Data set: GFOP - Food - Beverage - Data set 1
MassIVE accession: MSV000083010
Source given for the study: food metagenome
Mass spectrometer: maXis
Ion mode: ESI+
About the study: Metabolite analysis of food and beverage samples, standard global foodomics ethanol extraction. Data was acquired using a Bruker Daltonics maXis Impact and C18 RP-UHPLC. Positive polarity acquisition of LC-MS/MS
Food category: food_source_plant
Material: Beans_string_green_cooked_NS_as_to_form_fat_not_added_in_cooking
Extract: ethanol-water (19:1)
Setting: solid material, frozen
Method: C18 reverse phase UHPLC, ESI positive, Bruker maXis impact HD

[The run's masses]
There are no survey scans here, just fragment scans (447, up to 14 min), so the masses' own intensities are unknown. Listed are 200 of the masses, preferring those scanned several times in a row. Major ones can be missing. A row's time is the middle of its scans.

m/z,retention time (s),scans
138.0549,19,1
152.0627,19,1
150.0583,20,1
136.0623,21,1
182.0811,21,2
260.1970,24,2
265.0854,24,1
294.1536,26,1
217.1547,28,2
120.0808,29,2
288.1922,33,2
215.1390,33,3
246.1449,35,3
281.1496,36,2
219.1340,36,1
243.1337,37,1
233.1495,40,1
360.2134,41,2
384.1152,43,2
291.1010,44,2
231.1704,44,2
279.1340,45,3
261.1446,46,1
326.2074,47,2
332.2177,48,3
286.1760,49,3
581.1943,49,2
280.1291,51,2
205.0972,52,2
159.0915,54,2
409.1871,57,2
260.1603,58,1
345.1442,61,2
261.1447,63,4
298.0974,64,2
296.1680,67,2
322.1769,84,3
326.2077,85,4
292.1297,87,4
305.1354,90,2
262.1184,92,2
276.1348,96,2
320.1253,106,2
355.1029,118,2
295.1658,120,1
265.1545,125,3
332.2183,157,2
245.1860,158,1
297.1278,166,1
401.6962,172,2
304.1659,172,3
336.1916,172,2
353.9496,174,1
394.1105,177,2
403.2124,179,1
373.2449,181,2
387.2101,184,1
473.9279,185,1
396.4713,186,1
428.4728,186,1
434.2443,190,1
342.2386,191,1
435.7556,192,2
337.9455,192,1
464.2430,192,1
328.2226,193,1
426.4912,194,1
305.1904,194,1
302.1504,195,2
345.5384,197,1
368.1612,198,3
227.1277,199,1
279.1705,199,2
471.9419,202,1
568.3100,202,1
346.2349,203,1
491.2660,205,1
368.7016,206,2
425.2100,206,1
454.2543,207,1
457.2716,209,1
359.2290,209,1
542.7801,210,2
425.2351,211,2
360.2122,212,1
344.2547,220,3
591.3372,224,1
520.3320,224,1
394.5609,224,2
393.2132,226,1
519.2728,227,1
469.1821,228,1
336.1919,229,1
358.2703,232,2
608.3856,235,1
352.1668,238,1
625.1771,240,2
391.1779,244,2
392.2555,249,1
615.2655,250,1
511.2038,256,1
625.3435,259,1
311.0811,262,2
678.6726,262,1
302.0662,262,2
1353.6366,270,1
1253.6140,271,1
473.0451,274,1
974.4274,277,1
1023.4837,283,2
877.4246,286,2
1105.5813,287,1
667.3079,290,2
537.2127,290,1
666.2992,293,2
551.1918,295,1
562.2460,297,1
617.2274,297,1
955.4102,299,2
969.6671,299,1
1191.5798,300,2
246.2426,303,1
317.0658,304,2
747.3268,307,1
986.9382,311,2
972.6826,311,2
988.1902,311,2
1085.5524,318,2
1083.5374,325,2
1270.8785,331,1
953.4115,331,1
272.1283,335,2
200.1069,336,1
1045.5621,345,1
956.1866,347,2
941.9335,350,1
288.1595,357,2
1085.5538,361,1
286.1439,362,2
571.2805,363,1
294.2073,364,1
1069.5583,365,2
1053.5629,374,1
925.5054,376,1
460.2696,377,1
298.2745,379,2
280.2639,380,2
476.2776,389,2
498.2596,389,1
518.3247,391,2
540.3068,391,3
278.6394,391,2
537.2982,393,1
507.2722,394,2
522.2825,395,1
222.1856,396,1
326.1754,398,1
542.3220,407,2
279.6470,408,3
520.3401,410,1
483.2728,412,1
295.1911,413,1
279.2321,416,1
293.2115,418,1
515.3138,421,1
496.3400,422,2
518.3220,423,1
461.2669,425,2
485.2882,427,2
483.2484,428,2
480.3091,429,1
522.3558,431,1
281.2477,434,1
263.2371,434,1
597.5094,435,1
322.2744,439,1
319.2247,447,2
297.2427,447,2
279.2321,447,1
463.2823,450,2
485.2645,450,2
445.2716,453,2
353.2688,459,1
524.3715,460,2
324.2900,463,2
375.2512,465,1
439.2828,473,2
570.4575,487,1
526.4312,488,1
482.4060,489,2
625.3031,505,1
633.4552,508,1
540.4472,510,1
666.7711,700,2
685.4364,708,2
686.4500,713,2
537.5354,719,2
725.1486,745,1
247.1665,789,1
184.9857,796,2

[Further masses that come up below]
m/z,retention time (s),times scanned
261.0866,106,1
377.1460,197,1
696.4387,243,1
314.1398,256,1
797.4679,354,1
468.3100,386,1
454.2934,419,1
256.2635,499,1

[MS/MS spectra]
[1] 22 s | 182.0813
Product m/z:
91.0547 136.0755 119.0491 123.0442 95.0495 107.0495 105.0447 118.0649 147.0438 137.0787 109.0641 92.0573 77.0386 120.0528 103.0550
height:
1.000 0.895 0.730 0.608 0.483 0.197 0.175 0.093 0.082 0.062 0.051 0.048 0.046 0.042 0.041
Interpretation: Neutral formula C9H11NO3 ([M+H]+); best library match Tyrosine, SMILES c1(CC(N)C(=O)O)ccc(O)cc1. Class: Organic acids and derivatives > Carboxylic acids and derivatives.
Peak assignments:
m/z 147.0438 C9H7O2+ loss of H2O + NH3
m/z 136.0755 C8H10NO+ tyrosine immonium
m/z 123.0442 C7H7O2+ loss of C2H5NO
m/z 119.0491 C8H7O+ loss of CH5NO2
m/z 118.0649 C8H8N+ loss of CH2O2 + H2O
m/z 109.0641 C7H9O+ (piece *Cc1ccc(O)cc1)
m/z 107.0495 C7H7O+ hydroxybenzyl
m/z 103.0550 C8H7+ loss of CH5NO3
m/z 95.0495 C6H7O+ (piece *c1ccc(O)cc1)
m/z 91.0547 C7H7+ benzyl/tropylium
m/z 77.0386 C6H5+ phenyl

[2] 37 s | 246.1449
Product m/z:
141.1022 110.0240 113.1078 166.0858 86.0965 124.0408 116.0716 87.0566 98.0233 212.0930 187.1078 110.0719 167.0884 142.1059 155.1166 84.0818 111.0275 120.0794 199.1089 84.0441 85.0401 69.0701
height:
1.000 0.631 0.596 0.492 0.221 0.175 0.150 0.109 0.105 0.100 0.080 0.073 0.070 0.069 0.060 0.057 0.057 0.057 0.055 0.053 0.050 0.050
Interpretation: [M+H]+ of C10H19N3O4; a weak lead is Asn-Leu, CC(C)CC(NC(=O)C(N)CC(N)=O)C(=O)O or something close to it. Estimated probability 0.64. Class: Carboxylic acids and derivatives.
Peak assignments:
m/z 199.1089 C9H15N2O3+ loss of CH5NO
m/z 187.1078 C8H15N2O3+ loss of C2H5NO
m/z 166.0858 C9H12NO2+
m/z 141.1022 C7H13N2O+
m/z 116.0716 C5H10NO2+
m/z 113.1078 C6H13N2+
m/z 110.0719 C5H8N3+
m/z 110.0240 C5H4NO2+
m/z 98.0233 C4H4NO2+
m/z 86.0965 C5H12N+
m/z 85.0401 C3H5N2O+
m/z 84.0818 C5H10N+
m/z 84.0441 C4H6NO+
m/z 69.0701 C5H9+

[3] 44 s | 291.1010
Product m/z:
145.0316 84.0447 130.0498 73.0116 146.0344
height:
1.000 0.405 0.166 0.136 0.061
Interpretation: Putatively Glutamyl-S-allylcysteine (C11H18N2O5S, [M+H]+): C=CCSCC(NC(=O)CCC(N)C(=O)O)C(=O)O Regioisomers cannot be ruled out by MS2. Belongs to Organic acids and derivatives > Carboxylic acids and derivatives.
Peak assignments:
m/z 145.0316 C6H9O2S+ (piece *C(CSCC=C)C(=O)O)
m/z 130.0498 C5H8NO3+ (piece *C(=O)CCC(N)C(=O)O)
m/z 84.0447 C4H6NO+
m/z 73.0116 C3H5S+

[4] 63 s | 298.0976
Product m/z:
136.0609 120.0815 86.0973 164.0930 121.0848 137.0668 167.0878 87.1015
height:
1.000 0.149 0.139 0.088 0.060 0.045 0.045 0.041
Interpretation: Likely 5'-methylthioadenosine, CSCC1OC(n2cnc3c(N)ncnc32)C(O)C1O or a close isomer (C11H15N5O3S, [M+H]+). Estimated probability 0.73. Class: 5'-deoxyribonucleosides.
Peak assignments:
m/z 164.0930 C7H10N5+
m/z 136.0609 C5H6N5+
m/z 120.0815 C8H10N+
m/z 86.0973 C5H12N+
Candidates for C11H15N5O3S [M+H]+, with the chance of each:
5'-methylthioadenosine, CSCC1OC(n2cnc3c(N)ncnc32)C(O)C1O: 37%
other: 63%

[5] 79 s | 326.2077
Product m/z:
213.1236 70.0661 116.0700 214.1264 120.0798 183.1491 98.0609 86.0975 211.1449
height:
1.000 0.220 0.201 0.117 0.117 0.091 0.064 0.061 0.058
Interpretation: [M+H]+ of C16H27N3O4; a weak lead is Ile-Pro-Pro, CCC(C)C(N)C(=O)N1CCCC1C(=O)N1CCCC1C(=O)O or something close to it. Estimated probability 0.52.
Peak assignments:
m/z 213.1236 C10H17N2O3+
m/z 211.1449 C11H19N2O2+
m/z 183.1491 C10H19N2O+
m/z 116.0700 C5H10NO2+
m/z 98.0609 C5H8NO+
m/z 86.0975 C5H12N+
m/z 70.0661 C4H8N+
Candidates for C16H27N3O4 [M+H]+, with the chance of each:
Ile-Pro-Pro, CCC(C)C(N)C(=O)N1CCCC1C(=O)N1CCCC1C(=O)O: 34%
Leu-Pro-Pro, CC(C)CC(N)C(=O)N1CCCC1C(=O)N1CCCC1C(=O)O: 30%
other: 36%

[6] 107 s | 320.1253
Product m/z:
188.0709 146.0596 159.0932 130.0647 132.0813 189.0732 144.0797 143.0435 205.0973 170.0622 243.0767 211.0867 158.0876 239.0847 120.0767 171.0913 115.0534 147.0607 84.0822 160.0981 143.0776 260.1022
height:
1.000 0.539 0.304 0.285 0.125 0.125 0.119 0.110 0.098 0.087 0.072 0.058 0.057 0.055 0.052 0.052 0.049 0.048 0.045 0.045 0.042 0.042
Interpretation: [M+H]+ of C15H17N3O5; a weak lead is aspartyltryptophan, NC(CC(=O)O)C(=O)NC(Cc1c[nH]c2ccccc12)C(=O)O or something close to it. Estimated probability 0.61. Class: Carboxylic acids and derivatives.
Peak assignments:
m/z 243.0767 C13H11N2O3+ loss of C2H7NO2
m/z 211.0867 C13H11N2O+
m/z 205.0973 C11H13N2O2+
m/z 188.0709 C11H10NO2+
m/z 171.0913 C11H11N2+
m/z 146.0596 C9H8NO+
m/z 132.0813 C9H10N+
m/z 130.0647 C9H8N+
m/z 120.0767 C3H10N3O2+
m/z 115.0534 C9H7+

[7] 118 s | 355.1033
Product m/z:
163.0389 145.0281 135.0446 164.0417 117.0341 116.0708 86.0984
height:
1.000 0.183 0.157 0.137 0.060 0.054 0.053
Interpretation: Putatively Chlorogenic Acid (C16H18O9, [M+H]+): C1(O)(C(=O)O)CC(O)C(O)C(OC(=O)C=Cc2ccc(O)c(O)c2)C1 The spectrum does not separate it from Cryptochlorogenic acid (O=C(C=Cc1ccc(O)c(O)c1)OC1C(O)CC(O)(C(=O)O)CC1O).
Peak assignments:
m/z 163.0389 C9H7O3+
m/z 145.0281 C9H5O2+
m/z 135.0446 C8H7O2+
m/z 117.0341 C8H5O+

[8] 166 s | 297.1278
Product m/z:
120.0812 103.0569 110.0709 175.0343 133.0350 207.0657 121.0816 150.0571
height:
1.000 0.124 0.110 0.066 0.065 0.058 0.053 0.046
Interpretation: [M+H]+ of C14H20N2O3S; a weak lead is H-Phe-Met-OH, CSCCC(NC(=O)C(N)Cc1ccccc1)C(=O)O or something close to it. This scan alone may not settle the call. Estimated probability 0.55.
Peak assignments:
m/z 120.0812 C8H10N+
m/z 103.0569 C5H11S+
Candidates for C14H20N2O3S [M+H]+, with the chance of each:
H-Phe-Met-OH, CSCCC(NC(=O)C(N)Cc1ccccc1)C(=O)O: 32%
other: 68%

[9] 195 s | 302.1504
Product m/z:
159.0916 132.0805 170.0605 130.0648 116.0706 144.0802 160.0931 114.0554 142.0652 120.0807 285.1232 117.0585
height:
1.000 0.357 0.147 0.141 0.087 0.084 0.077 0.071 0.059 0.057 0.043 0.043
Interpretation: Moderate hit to trp-pro, NC(Cc1c[nH]c2ccccc12)C(=O)N1CCCC1C(=O)O; C16H19N3O3 as [M+H]+. The formula is firmer than the structure. Class: Organic acids and derivatives > Carboxylic acids and derivatives.
Peak assignments:
m/z 285.1232 C16H17N2O3+ loss of NH3
m/z 170.0605 C11H8NO+
m/z 159.0916 C10H11N2+
m/z 144.0802 C10H10N+
m/z 132.0805 C9H10N+

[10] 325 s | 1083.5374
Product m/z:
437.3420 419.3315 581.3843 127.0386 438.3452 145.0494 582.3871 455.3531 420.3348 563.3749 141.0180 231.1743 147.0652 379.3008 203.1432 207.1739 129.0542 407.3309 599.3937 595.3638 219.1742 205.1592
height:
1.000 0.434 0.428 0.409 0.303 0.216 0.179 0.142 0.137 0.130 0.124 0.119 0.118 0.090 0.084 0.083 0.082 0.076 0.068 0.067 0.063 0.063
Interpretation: [M+H]+ of C54H82O22; a weak lead is CC1=C(O)C(=O)CC(OC2CC(C)(C)CC3C4=CCC5C6(C)CCC(OC7OC(C(=O)O)C(O)C(O)C7OC7OC(CO)C(O)C(O)C7OC7OC(C)C(O)C(O)C7O)C(C)(CO)C6CCC5(C)C4(C)CCC23C=O)O1 or something close to it. Estimated probability 0.52. Class: Prenol lipids.
Peak assignments:
m/z 599.3937 C36H55O7+
m/z 455.3531 C30H47O3+
m/z 437.3420 C30H45O2+
m/z 419.3315 C30H43O+
m/z 407.3309 C29H43O+
m/z 379.3008 C27H39O+
m/z 231.1743 C16H23O+
m/z 219.1742 C15H23O+
m/z 207.1739 C14H23O+
m/z 205.1592 C14H21O+
m/z 203.1432 C14H19O+
m/z 147.0652 C6H11O4+
m/z 145.0494 C6H9O4+
m/z 141.0180 C6H5O4+
m/z 129.0542 C6H9O3+
m/z 127.0386 C6H7O3+
Candidates, with the chance of each:
CC1=C(O)C(=O)CC(OC2CC(C)(C)CC3C4=CCC5C6(C)CCC(OC7OC(C(=O)O)C(O)C(O)C7OC7OC(CO)C(O)C(O)C7OC7OC(C)C(O)C(O)C7O)C(C)(CO)C6CCC5(C)C4(C)CCC23C=O)O1 as [M+H]+: 16%
CC1OC(OC2C(OC3C(OC4CCC5(C)C(CCC6(C)C5CC=C5C7CC(C)(COC8OC(CO)C(O)C(O)C8O)CC(=O)C7(C)CCC56C)C4(C)CO)OC(C(=O)O)C(O)C3O)OC(CO)C(O)C2O)C(O)C(O)C1O as [M+H-2H2O]+: 3%
other: 81%

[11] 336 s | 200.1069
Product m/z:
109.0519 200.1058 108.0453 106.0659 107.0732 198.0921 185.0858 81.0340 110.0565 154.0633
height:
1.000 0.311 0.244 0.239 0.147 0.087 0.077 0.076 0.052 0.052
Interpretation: [M+H]+ of C13H13NO; a weak lead is 3-(4-methylanilino)phenol, Cc1ccc(Nc2cccc(O)c2)cc1 or something close to it. Estimated probability 0.50. Class: Benzene and substituted derivatives.
Peak assignments:
m/z 200.1058 C13H14NO+ precursor
m/z 109.0519 C6H7NO+•
m/z 108.0453 C6H6NO+ loss of C7H8
m/z 107.0732 C7H9N+•
m/z 106.0659 C7H8N+ loss of C6H6O
m/z 81.0340 C5H5O+

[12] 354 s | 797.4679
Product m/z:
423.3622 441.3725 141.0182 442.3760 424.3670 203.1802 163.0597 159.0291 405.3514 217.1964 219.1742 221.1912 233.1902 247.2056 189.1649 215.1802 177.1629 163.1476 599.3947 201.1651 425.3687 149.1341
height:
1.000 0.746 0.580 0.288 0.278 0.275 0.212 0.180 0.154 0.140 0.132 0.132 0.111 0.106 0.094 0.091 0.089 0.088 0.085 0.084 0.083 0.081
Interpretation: [M+H]+ of C42H68O14; a weak lead is Soyasaponin III, CC1(C)CC(O)C2(C)CCC3(C)C(=CCC4C5(C)CCC(OC6OC(C(=O)O)C(O)C(O)C6OC6OC(CO)C(O)C(O)C6O)C(C)(CO)C5CCC43C)C2C1 or something close to it. Estimated probability 0.69. Class: Prenol lipids.
Peak assignments:
m/z 599.3947 C36H55O7+
m/z 441.3725 C30H49O2+
m/z 423.3622 C30H47O+
m/z 405.3514 C30H45+
m/z 247.2056 C17H27O+
m/z 233.1902 C16H25O+
m/z 221.1912 C15H25O+
m/z 219.1742 C15H23O+
m/z 215.1802 C16H23+
m/z 203.1802 C15H23+
m/z 189.1649 C14H21+
m/z 163.1476 C12H19+
m/z 163.0597 C6H11O5+
m/z 159.0291 C6H7O5+
m/z 141.0182 C6H5O4+

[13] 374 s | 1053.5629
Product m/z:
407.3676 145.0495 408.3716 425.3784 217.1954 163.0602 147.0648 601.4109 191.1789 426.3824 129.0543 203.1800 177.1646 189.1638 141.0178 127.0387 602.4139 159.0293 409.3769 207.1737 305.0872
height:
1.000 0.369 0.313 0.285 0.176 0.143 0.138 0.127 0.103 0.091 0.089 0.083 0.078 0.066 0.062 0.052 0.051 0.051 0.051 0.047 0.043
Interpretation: [M+H-2H2O]+ of C54H88O22; a weak lead is CC1OC(OC2C(OC3C(OC4CCC5(C)C(CCC6(C)C5CC=C5C7CC(C)(C)CC(O)C7(C)CCC56C)C4(C)C)OC(C(=O)O)C(O)C3O)OC(CO)C(O)C2OC2OC(CO)C(O)C(O)C2O)C(O)C(O)C1O or something close to it. Estimated probability 0.51.
Peak assignments:
m/z 601.4109 C36H57O7+
m/z 425.3784 C30H49O+
m/z 407.3676 C30H47+
m/z 305.0872 C12H17O9+
m/z 217.1954 C16H25+
m/z 207.1737 C14H23O+
m/z 203.1800 C15H23+
m/z 191.1789 C14H23+
m/z 189.1638 C14H21+
m/z 177.1646 C13H21+
m/z 163.0602 C6H11O5+
m/z 159.0293 C6H7O5+
m/z 147.0648 C6H11O4+
m/z 145.0495 C6H9O4+
m/z 141.0178 C6H5O4+
m/z 129.0543 C6H9O3+
m/z 127.0387 C6H7O3+
Candidates for C54H88O22 [M+H-2H2O]+, with the chance of each:
CC1OC(OC2C(OC3C(OC4CCC5(C)C(CCC6(C)C5CC=C5C7CC(C)(C)CC(O)C7(C)CCC56C)C4(C)C)OC(C(=O)O)C(O)C3O)OC(CO)C(O)C2OC2OC(CO)C(O)C(O)C2O)C(O)C(O)C1O: 8%
CC1OC(OC2C(OC3C(OC4CCC5(C)C(CCC6(C)C5CC=C5C7CC(C)(C)CC(OC8OC(CO)C(O)C(O)C8O)C7(C)CCC56C)C4(C)C)OC(C(=O)O)C(O)C3O)OC(CO)C(O)C2O)C(O)C(O)C1O: 5%
other: 87%

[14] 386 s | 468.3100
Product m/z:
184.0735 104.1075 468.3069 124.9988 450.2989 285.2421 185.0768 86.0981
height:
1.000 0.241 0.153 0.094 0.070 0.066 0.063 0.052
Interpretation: Lipid: LPC 14:0 (C22H46NO7P, [M+H]+).
Peak assignments:
m/z 468.3069 C22H47NO7P+ precursor
m/z 450.2989 C22H45NO6P+ loss of H2O
m/z 285.2421 C17H33O3+
m/z 184.0735 C5H15NO4P+
m/z 104.1075 C5H14NO+

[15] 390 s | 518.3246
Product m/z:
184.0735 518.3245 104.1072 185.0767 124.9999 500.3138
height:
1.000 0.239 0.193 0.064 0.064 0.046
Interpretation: LPC 18:3, C26H48NO7P, [M+H]+; lysophosphatidylcholine by its class-specific fragments.
Peak assignments:
m/z 518.3245 C26H49NO7P+ precursor
m/z 500.3138 C26H47NO6P+ loss of H2O
m/z 184.0735 C5H15NO4P+
m/z 124.9999 C2H6O4P+
m/z 104.1072 C5H14NO+

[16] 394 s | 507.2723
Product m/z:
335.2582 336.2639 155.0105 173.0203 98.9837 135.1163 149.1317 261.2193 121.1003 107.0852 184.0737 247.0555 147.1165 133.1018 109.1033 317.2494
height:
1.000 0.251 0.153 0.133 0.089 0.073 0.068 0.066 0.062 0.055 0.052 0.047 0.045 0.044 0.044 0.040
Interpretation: Probably LPG 18:3, C24H43O9P, as [M+H]+. Estimated probability 0.75.
Peak assignments:
m/z 335.2582 C21H35O3+
m/z 173.0203 C3H10O6P+
m/z 155.0105 C3H8O5P+
m/z 149.1317 C11H17+
m/z 147.1165 C11H15+
m/z 135.1163 C10H15+
m/z 133.1018 C10H13+
m/z 107.0852 C8H11+
m/z 98.9837 H4O4P+

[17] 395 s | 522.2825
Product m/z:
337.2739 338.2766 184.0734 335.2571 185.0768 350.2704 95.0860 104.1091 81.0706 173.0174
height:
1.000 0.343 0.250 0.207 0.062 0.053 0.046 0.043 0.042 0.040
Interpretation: Tentatively the lipid LPS 18:2 (C24H44NO9P, [M+H]+). Estimated probability 0.56.
Peak assignments:
m/z 350.2704 C21H36NO3+
m/z 337.2739 C21H37O3+
m/z 184.0734 C5H15NO4P+
m/z 95.0860 C7H11+
m/z 81.0706 C6H9+

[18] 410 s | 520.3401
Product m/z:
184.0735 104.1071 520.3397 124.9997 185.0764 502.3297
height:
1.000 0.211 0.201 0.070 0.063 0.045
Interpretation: lysophosphatidylcholine; LPC 18:2; C26H50NO7P; [M+H]+.
Peak assignments:
m/z 520.3397 C26H51NO7P+ precursor
m/z 502.3297 C26H49NO6P+ loss of H2O
m/z 184.0735 C5H15NO4P+
m/z 124.9997 C2H6O4P+
m/z 104.1071 C5H14NO+

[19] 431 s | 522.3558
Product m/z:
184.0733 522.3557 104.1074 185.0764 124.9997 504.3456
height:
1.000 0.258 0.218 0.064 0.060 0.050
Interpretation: Fragments are those of a lysophosphatidylcholine. Mass fits LPC 18:1, C26H52NO7P, as [M+H]+.
Peak assignments:
m/z 522.3557 C26H53NO7P+ precursor
m/z 504.3456 C26H51NO6P+ loss of H2O
m/z 184.0733 C5H15NO4P+
m/z 124.9997 C2H6O4P+
m/z 104.1074 C5H14NO+

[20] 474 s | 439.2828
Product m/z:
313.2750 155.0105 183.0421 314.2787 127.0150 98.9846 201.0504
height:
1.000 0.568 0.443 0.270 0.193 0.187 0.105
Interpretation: [M+H]+ of C21H43O7P; a weak lead is CCCCCCCCCCCCCCCC(=O)OCC(O)COP(=O)(O)OCC or something close to it. Estimated probability 0.69. Class: Glycerophospholipids.
Peak assignments:
m/z 313.2750 C19H37O3+
m/z 183.0421 C5H12O5P+
m/z 155.0105 C3H8O5P+
m/z 127.0150 C2H8O4P+
m/z 98.9846 H4O4P+

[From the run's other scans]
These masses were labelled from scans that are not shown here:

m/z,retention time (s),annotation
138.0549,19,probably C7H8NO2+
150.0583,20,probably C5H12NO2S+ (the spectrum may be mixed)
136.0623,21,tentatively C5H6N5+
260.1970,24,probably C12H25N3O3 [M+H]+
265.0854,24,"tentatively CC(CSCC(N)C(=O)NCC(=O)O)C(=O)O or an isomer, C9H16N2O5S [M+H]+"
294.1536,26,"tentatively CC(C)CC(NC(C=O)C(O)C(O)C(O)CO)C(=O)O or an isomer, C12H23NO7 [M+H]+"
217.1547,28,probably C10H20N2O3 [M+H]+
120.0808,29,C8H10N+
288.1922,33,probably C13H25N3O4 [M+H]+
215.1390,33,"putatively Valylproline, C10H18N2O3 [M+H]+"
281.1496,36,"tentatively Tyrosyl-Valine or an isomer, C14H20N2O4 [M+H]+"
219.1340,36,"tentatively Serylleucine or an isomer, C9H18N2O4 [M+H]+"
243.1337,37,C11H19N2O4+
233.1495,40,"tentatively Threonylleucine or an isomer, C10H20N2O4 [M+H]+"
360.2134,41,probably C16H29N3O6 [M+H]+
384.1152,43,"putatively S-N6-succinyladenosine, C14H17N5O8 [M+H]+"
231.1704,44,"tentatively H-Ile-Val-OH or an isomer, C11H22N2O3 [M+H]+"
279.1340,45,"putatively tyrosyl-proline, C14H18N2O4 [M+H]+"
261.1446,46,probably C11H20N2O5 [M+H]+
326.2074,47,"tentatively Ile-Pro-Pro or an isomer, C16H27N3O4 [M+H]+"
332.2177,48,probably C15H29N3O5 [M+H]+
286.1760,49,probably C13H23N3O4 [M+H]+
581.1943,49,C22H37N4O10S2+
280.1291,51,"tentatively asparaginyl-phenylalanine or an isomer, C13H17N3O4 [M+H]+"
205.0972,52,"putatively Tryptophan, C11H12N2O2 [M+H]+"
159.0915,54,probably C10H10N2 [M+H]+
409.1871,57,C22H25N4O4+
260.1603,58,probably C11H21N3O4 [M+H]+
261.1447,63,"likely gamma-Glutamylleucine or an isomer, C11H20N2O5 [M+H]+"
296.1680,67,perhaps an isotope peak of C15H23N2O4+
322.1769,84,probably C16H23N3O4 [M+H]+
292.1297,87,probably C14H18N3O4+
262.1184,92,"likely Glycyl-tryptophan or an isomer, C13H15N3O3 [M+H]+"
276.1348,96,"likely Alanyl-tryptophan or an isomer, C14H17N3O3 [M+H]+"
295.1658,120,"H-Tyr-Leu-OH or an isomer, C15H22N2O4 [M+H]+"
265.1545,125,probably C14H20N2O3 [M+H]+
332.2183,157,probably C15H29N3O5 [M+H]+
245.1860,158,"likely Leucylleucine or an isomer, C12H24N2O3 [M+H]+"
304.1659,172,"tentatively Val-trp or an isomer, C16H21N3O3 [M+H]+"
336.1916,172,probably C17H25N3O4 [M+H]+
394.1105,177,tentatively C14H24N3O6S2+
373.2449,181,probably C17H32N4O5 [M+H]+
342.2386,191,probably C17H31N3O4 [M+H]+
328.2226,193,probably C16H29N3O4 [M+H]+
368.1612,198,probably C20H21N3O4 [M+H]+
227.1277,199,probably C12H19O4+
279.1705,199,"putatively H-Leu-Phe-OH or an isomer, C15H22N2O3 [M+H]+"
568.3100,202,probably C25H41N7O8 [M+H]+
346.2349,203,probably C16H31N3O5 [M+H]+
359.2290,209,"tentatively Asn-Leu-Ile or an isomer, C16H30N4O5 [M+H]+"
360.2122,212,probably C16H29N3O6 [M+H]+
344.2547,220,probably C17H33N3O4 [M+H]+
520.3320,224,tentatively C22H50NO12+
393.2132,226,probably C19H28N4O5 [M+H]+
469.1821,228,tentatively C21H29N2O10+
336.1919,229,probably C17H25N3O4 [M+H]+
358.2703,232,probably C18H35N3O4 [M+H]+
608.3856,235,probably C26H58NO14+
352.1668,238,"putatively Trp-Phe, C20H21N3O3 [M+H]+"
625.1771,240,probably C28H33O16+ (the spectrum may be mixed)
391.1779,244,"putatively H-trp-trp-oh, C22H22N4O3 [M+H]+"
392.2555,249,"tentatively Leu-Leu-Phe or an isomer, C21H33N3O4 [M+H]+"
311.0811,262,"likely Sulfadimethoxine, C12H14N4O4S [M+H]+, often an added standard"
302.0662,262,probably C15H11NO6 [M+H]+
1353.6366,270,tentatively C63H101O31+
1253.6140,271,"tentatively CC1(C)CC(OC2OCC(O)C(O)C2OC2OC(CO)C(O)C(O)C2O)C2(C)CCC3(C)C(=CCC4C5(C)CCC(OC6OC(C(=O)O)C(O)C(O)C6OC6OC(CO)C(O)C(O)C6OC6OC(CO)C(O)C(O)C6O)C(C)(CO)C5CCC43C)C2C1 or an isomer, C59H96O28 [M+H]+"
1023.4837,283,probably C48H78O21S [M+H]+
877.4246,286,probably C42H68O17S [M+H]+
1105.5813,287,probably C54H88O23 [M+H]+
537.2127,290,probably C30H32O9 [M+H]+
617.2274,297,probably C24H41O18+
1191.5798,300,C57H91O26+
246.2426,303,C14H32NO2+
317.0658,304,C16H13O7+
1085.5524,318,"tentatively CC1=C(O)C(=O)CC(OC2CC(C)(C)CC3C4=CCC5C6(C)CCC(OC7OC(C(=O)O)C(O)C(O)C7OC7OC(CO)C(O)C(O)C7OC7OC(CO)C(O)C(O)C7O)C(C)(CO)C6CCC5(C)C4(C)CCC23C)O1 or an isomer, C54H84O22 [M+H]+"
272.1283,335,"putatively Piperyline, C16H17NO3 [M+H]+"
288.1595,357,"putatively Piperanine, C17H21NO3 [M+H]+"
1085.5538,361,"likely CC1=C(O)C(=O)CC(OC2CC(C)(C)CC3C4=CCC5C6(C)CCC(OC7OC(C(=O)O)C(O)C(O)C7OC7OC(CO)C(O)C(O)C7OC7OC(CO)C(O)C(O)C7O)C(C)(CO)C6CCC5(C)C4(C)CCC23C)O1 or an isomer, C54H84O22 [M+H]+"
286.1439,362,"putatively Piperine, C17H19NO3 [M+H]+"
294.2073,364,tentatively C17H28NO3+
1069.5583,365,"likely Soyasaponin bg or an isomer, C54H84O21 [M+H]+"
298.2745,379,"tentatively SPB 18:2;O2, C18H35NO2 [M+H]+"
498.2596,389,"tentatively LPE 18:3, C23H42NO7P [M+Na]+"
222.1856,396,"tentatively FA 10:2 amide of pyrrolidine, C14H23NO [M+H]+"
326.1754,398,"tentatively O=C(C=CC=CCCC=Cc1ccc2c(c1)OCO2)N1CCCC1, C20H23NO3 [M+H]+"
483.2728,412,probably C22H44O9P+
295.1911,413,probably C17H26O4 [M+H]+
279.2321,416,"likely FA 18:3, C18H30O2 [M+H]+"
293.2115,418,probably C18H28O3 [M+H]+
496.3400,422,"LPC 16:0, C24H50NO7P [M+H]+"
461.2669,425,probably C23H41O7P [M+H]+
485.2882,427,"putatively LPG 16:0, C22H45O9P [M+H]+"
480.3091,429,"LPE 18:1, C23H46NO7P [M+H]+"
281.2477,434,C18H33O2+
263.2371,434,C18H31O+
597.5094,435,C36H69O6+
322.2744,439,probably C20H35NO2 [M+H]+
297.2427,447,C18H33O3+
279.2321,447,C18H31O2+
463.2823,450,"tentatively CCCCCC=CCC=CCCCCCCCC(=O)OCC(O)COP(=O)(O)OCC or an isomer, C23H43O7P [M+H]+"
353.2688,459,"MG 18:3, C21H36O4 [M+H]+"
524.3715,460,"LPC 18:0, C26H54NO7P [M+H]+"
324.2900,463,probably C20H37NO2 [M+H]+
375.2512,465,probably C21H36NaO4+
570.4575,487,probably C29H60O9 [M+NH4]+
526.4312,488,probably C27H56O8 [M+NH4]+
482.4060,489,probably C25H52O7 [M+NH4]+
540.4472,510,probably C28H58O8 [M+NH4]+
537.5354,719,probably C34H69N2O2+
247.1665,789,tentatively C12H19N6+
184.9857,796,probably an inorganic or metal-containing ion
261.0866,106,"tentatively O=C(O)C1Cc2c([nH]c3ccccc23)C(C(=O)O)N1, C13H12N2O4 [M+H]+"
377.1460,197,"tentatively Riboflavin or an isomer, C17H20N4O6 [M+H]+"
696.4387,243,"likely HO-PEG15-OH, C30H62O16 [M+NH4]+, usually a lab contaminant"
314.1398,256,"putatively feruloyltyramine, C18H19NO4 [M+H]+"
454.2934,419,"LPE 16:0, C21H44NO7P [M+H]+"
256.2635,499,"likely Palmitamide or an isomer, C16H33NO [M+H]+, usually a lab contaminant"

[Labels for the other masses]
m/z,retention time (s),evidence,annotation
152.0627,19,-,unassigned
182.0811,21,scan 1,"putatively Tyrosine, C9H11NO3 [M+H]+"
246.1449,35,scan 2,"tentatively Asn-Leu or an isomer, C10H19N3O4 [M+H]+"
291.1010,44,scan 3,"putatively Glutamyl-S-allylcysteine, C11H18N2O5S [M+H]+"
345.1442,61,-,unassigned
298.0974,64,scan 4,"likely 5'-methylthioadenosine or an isomer, C11H15N5O3S [M+H]+"
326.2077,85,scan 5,"tentatively Ile-Pro-Pro or an isomer, C16H27N3O4 [M+H]+"
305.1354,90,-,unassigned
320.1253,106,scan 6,"tentatively aspartyltryptophan or an isomer, C15H17N3O5 [M+H]+"
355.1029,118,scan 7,"putatively Chlorogenic Acid or an isomer, C16H18O9 [M+H]+"
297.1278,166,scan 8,"tentatively H-Phe-Met-OH or an isomer, C14H20N2O3S [M+H]+"
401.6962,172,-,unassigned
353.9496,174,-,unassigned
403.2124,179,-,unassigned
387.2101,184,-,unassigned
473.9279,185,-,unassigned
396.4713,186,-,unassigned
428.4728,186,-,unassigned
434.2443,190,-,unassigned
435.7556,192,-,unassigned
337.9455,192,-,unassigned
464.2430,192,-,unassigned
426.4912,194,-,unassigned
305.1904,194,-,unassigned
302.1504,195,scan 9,"tentatively trp-pro or an isomer, C16H19N3O3 [M+H]+"
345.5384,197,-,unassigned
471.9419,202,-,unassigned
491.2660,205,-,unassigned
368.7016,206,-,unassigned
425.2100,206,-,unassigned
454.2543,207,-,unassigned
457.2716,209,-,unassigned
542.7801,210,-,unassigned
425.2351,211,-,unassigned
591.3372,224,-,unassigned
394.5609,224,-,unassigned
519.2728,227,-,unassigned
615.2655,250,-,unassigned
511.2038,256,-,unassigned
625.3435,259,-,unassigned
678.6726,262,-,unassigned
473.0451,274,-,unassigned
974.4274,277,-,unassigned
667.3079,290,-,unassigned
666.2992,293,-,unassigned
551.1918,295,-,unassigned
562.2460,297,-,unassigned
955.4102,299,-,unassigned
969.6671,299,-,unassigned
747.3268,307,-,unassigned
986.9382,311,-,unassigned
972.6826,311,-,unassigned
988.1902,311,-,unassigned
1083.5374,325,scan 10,"tentatively CC1=C(O)C(=O)CC(OC2CC(C)(C)CC3C4=CCC5C6(C)CCC(OC7OC(C(=O)O)C(O)C(O)C7OC7OC(CO)C(O)C(O)C7OC7OC(C)C(O)C(O)C7O)C(C)(CO)C6CCC5(C)C4(C)CCC23C=O)O1 or an isomer, C54H82O22 [M+H]+"
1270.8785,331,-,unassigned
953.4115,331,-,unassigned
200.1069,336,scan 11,"tentatively 3-(4-methylanilino)phenol or an isomer, C13H13NO [M+H]+"
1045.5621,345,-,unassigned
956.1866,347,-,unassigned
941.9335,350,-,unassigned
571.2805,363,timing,probably [2M+H]+ of the molecule that gives 286.1439 (putatively Piperine)
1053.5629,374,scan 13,"tentatively CC1OC(OC2C(OC3C(OC4CCC5(C)C(CCC6(C)C5CC=C5C7CC(C)(C)CC(O)C7(C)CCC56C)C4(C)C)OC(C(=O)O)C(O)C3O)OC(CO)C(O)C2OC2OC(CO)C(O)C(O)C2O)C(O)C(O)C1O or an isomer, C54H88O22 [M+H-2H2O]+"
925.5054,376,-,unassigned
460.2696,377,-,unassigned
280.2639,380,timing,probably [M+H-H2O]+ of the molecule that gives 298.2745 (tentatively SPB 18:2;O2)
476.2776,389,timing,probably [M+H]+ of the molecule that gives 498.2596 (tentatively LPE 18:3)
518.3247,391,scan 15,"LPC 18:3, C26H48NO7P [M+H]+"
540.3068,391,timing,probably [M+Na]+ of the molecule that gives 518.3247 (LPC 18:3)
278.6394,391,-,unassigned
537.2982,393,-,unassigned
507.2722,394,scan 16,"likely LPG 18:3, C24H43O9P [M+H]+"
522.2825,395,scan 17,"tentatively LPS 18:2, C24H44NO9P [M+H]+"
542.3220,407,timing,probably [M+Na]+ of the molecule that gives 520.3401 (LPC 18:2)
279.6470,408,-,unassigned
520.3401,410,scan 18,"LPC 18:2, C26H50NO7P [M+H]+"
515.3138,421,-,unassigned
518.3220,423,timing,probably [M+Na]+ of the molecule that gives 496.3400 (LPC 16:0)
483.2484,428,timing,probably [M+Na]+ of the molecule that gives 461.2669 (C23H41O7P)
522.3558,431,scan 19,"LPC 18:1, C26H52NO7P [M+H]+"
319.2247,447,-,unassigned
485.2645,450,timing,probably [M+Na]+ of the molecule that gives 463.2823 (tentatively CCCCCC=CCC=CCCCCCCCC(=O)OCC(O)COP(=O)(O)OCC or an isomer)
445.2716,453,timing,probably [M+H-H2O]+ of the molecule that gives 463.2823 (tentatively CCCCCC=CCC=CCCCCCCCC(=O)OCC(O)COP(=O)(O)OCC or an isomer)
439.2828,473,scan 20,"tentatively CCCCCCCCCCCCCCCC(=O)OCC(O)COP(=O)(O)OCC or an isomer, C21H43O7P [M+H]+"
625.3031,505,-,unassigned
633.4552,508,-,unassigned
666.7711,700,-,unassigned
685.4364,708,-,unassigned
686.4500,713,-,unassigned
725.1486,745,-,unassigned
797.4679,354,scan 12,"tentatively Soyasaponin III or an isomer, C42H68O14 [M+H]+"
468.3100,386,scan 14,"LPC 14:0, C22H46NO7P [M+H]+"

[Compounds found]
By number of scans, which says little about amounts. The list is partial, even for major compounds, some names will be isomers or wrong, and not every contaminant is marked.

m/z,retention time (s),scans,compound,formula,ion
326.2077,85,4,tentatively Ile-Pro-Pro or an isomer,C16H27N3O4,[M+H]+
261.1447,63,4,likely gamma-Glutamylleucine or an isomer,C11H20N2O5,[M+H]+
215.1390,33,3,putatively Valylproline,C10H18N2O3,[M+H]+
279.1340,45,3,putatively tyrosyl-proline,C14H18N2O4,[M+H]+
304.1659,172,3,tentatively Val-trp or an isomer,C16H21N3O3,[M+H]+
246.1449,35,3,tentatively Asn-Leu or an isomer,C10H19N3O4,[M+H]+
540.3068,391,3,LPC 18:3,C26H48NO7P,probably [M+Na]+
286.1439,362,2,putatively Piperine,C17H19NO3,[M+H]+
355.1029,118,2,putatively Chlorogenic Acid or an isomer,C16H18O9,[M+H]+
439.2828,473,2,tentatively CCCCCCCCCCCCCCCC(=O)OCC(O)COP(=O)(O)OCC or an isomer,C21H43O7P,[M+H]+
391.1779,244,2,putatively H-trp-trp-oh,C22H22N4O3,[M+H]+
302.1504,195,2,tentatively trp-pro or an isomer,C16H19N3O3,[M+H]+
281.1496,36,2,tentatively Tyrosyl-Valine or an isomer,C14H20N2O4,[M+H]+
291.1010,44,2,putatively Glutamyl-S-allylcysteine,C11H18N2O5S,[M+H]+
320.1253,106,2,tentatively aspartyltryptophan or an isomer,C15H17N3O5,[M+H]+
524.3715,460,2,LPC 18:0,C26H54NO7P,[M+H]+
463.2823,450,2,tentatively CCCCCC=CCC=CCCCCCCCC(=O)OCC(O)COP(=O)(O)OCC or an isomer,C23H43O7P,[M+H]+
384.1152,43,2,putatively S-N6-succinyladenosine,C14H17N5O8,[M+H]+
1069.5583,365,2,likely Soyasaponin bg or an isomer,C54H84O21,[M+H]+
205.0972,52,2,putatively Tryptophan,C11H12N2O2,[M+H]+
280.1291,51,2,tentatively asparaginyl-phenylalanine or an isomer,C13H17N3O4,[M+H]+
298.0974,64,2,likely 5'-methylthioadenosine or an isomer,C11H15N5O3S,[M+H]+
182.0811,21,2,putatively Tyrosine,C9H11NO3,[M+H]+
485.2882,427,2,putatively LPG 16:0,C22H45O9P,[M+H]+
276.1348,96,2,likely Alanyl-tryptophan or an isomer,C14H17N3O3,[M+H]+
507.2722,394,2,likely LPG 18:3,C24H43O9P,[M+H]+
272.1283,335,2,putatively Piperyline,C16H17NO3,[M+H]+
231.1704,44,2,tentatively H-Ile-Val-OH or an isomer,C11H22N2O3,[M+H]+
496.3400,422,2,LPC 16:0,C24H50NO7P,[M+H]+
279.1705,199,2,putatively H-Leu-Phe-OH or an isomer,C15H22N2O3,[M+H]+
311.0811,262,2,"likely Sulfadimethoxine, often an added standard",C12H14N4O4S,[M+H]+
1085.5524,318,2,tentatively CC1=C(O)C(=O)CC(OC2CC(C)(C)CC3C4=CCC5C6(C)CCC(OC7OC(C(=O)O)C(O)C(O)C7OC7OC(CO)C(O)C(O)C7OC7OC(CO)C(O)C(O)C7O)C(C)(CO)C6CCC5(C)C4(C)CCC23C)O1 or an isomer,C54H84O22,[M+H]+
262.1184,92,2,likely Glycyl-tryptophan or an isomer,C13H15N3O3,[M+H]+
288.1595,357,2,putatively Piperanine,C17H21NO3,[M+H]+
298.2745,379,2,tentatively SPB 18:2;O2,C18H35NO2,[M+H]+
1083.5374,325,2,tentatively CC1=C(O)C(=O)CC(OC2CC(C)(C)CC3C4=CCC5C6(C)CCC(OC7OC(C(=O)O)C(O)C(O)C7OC7OC(CO)C(O)C(O)C7OC7OC(C)C(O)C(O)C7O)C(C)(CO)C6CCC5(C)C4(C)CCC23C=O)O1 or an isomer,C54H82O22,[M+H]+
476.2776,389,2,tentatively LPE 18:3,C23H42NO7P,probably [M+H]+
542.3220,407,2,LPC 18:2,C26H50NO7P,probably [M+Na]+
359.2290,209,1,tentatively Asn-Leu-Ile or an isomer,C16H30N4O5,[M+H]+
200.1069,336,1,tentatively 3-(4-methylanilino)phenol or an isomer,C13H13NO,[M+H]+
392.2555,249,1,tentatively Leu-Leu-Phe or an isomer,C21H33N3O4,[M+H]+
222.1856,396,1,tentatively FA 10:2 amide of pyrrolidine,C14H23NO,[M+H]+
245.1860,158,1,likely Leucylleucine or an isomer,C12H24N2O3,[M+H]+
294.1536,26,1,tentatively CC(C)CC(NC(C=O)C(O)C(O)C(O)CO)C(=O)O or an isomer,C12H23NO7,[M+H]+
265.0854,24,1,tentatively CC(CSCC(N)C(=O)NCC(=O)O)C(=O)O or an isomer,C9H16N2O5S,[M+H]+
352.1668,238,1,putatively Trp-Phe,C20H21N3O3,[M+H]+
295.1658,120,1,H-Tyr-Leu-OH or an isomer,C15H22N2O4,[M+H]+
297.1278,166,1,tentatively H-Phe-Met-OH or an isomer,C14H20N2O3S,[M+H]+
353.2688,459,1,MG 18:3,C21H36O4,[M+H]+
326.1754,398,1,tentatively O=C(C=CC=CCCC=Cc1ccc2c(c1)OCO2)N1CCCC1,C20H23NO3,[M+H]+
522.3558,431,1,LPC 18:1,C26H52NO7P,[M+H]+
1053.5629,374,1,tentatively CC1OC(OC2C(OC3C(OC4CCC5(C)C(CCC6(C)C5CC=C5C7CC(C)(C)CC(O)C7(C)CCC56C)C4(C)C)OC(C(=O)O)C(O)C3O)OC(CO)C(O)C2OC2OC(CO)C(O)C(O)C2O)C(O)C(O)C1O or an isomer,C54H88O22,[M+H-2H2O]+
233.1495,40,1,tentatively Threonylleucine or an isomer,C10H20N2O4,[M+H]+
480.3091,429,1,LPE 18:1,C23H46NO7P,[M+H]+
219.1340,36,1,tentatively Serylleucine or an isomer,C9H18N2O4,[M+H]+
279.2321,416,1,likely FA 18:3,C18H30O2,[M+H]+
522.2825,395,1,tentatively LPS 18:2,C24H44NO9P,[M+H]+
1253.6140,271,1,tentatively CC1(C)CC(OC2OCC(O)C(O)C2OC2OC(CO)C(O)C(O)C2O)C2(C)CCC3(C)C(=CCC4C5(C)CCC(OC6OC(C(=O)O)C(O)C(O)C6OC6OC(CO)C(O)C(O)C6OC6OC(CO)C(O)C(O)C6O)C(C)(CO)C5CCC43C)C2C1 or an isomer,C59H96O28,[M+H]+
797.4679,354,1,tentatively Soyasaponin III or an isomer,C42H68O14,[M+H]+
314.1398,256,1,putatively feruloyltyramine,C18H19NO4,[M+H]+
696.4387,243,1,"likely HO-PEG15-OH, usually a lab contaminant",C30H62O16,[M+NH4]+
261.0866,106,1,tentatively O=C(O)C1Cc2c([nH]c3ccccc23)C(C(=O)O)N1,C13H12N2O4,[M+H]+
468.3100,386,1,LPC 14:0,C22H46NO7P,[M+H]+
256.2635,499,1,"likely Palmitamide or an isomer, usually a lab contaminant",C16H33NO,[M+H]+
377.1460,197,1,tentatively Riboflavin or an isomer,C17H20N4O6,[M+H]+
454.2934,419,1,LPE 16:0,C21H44NO7P,[M+H]+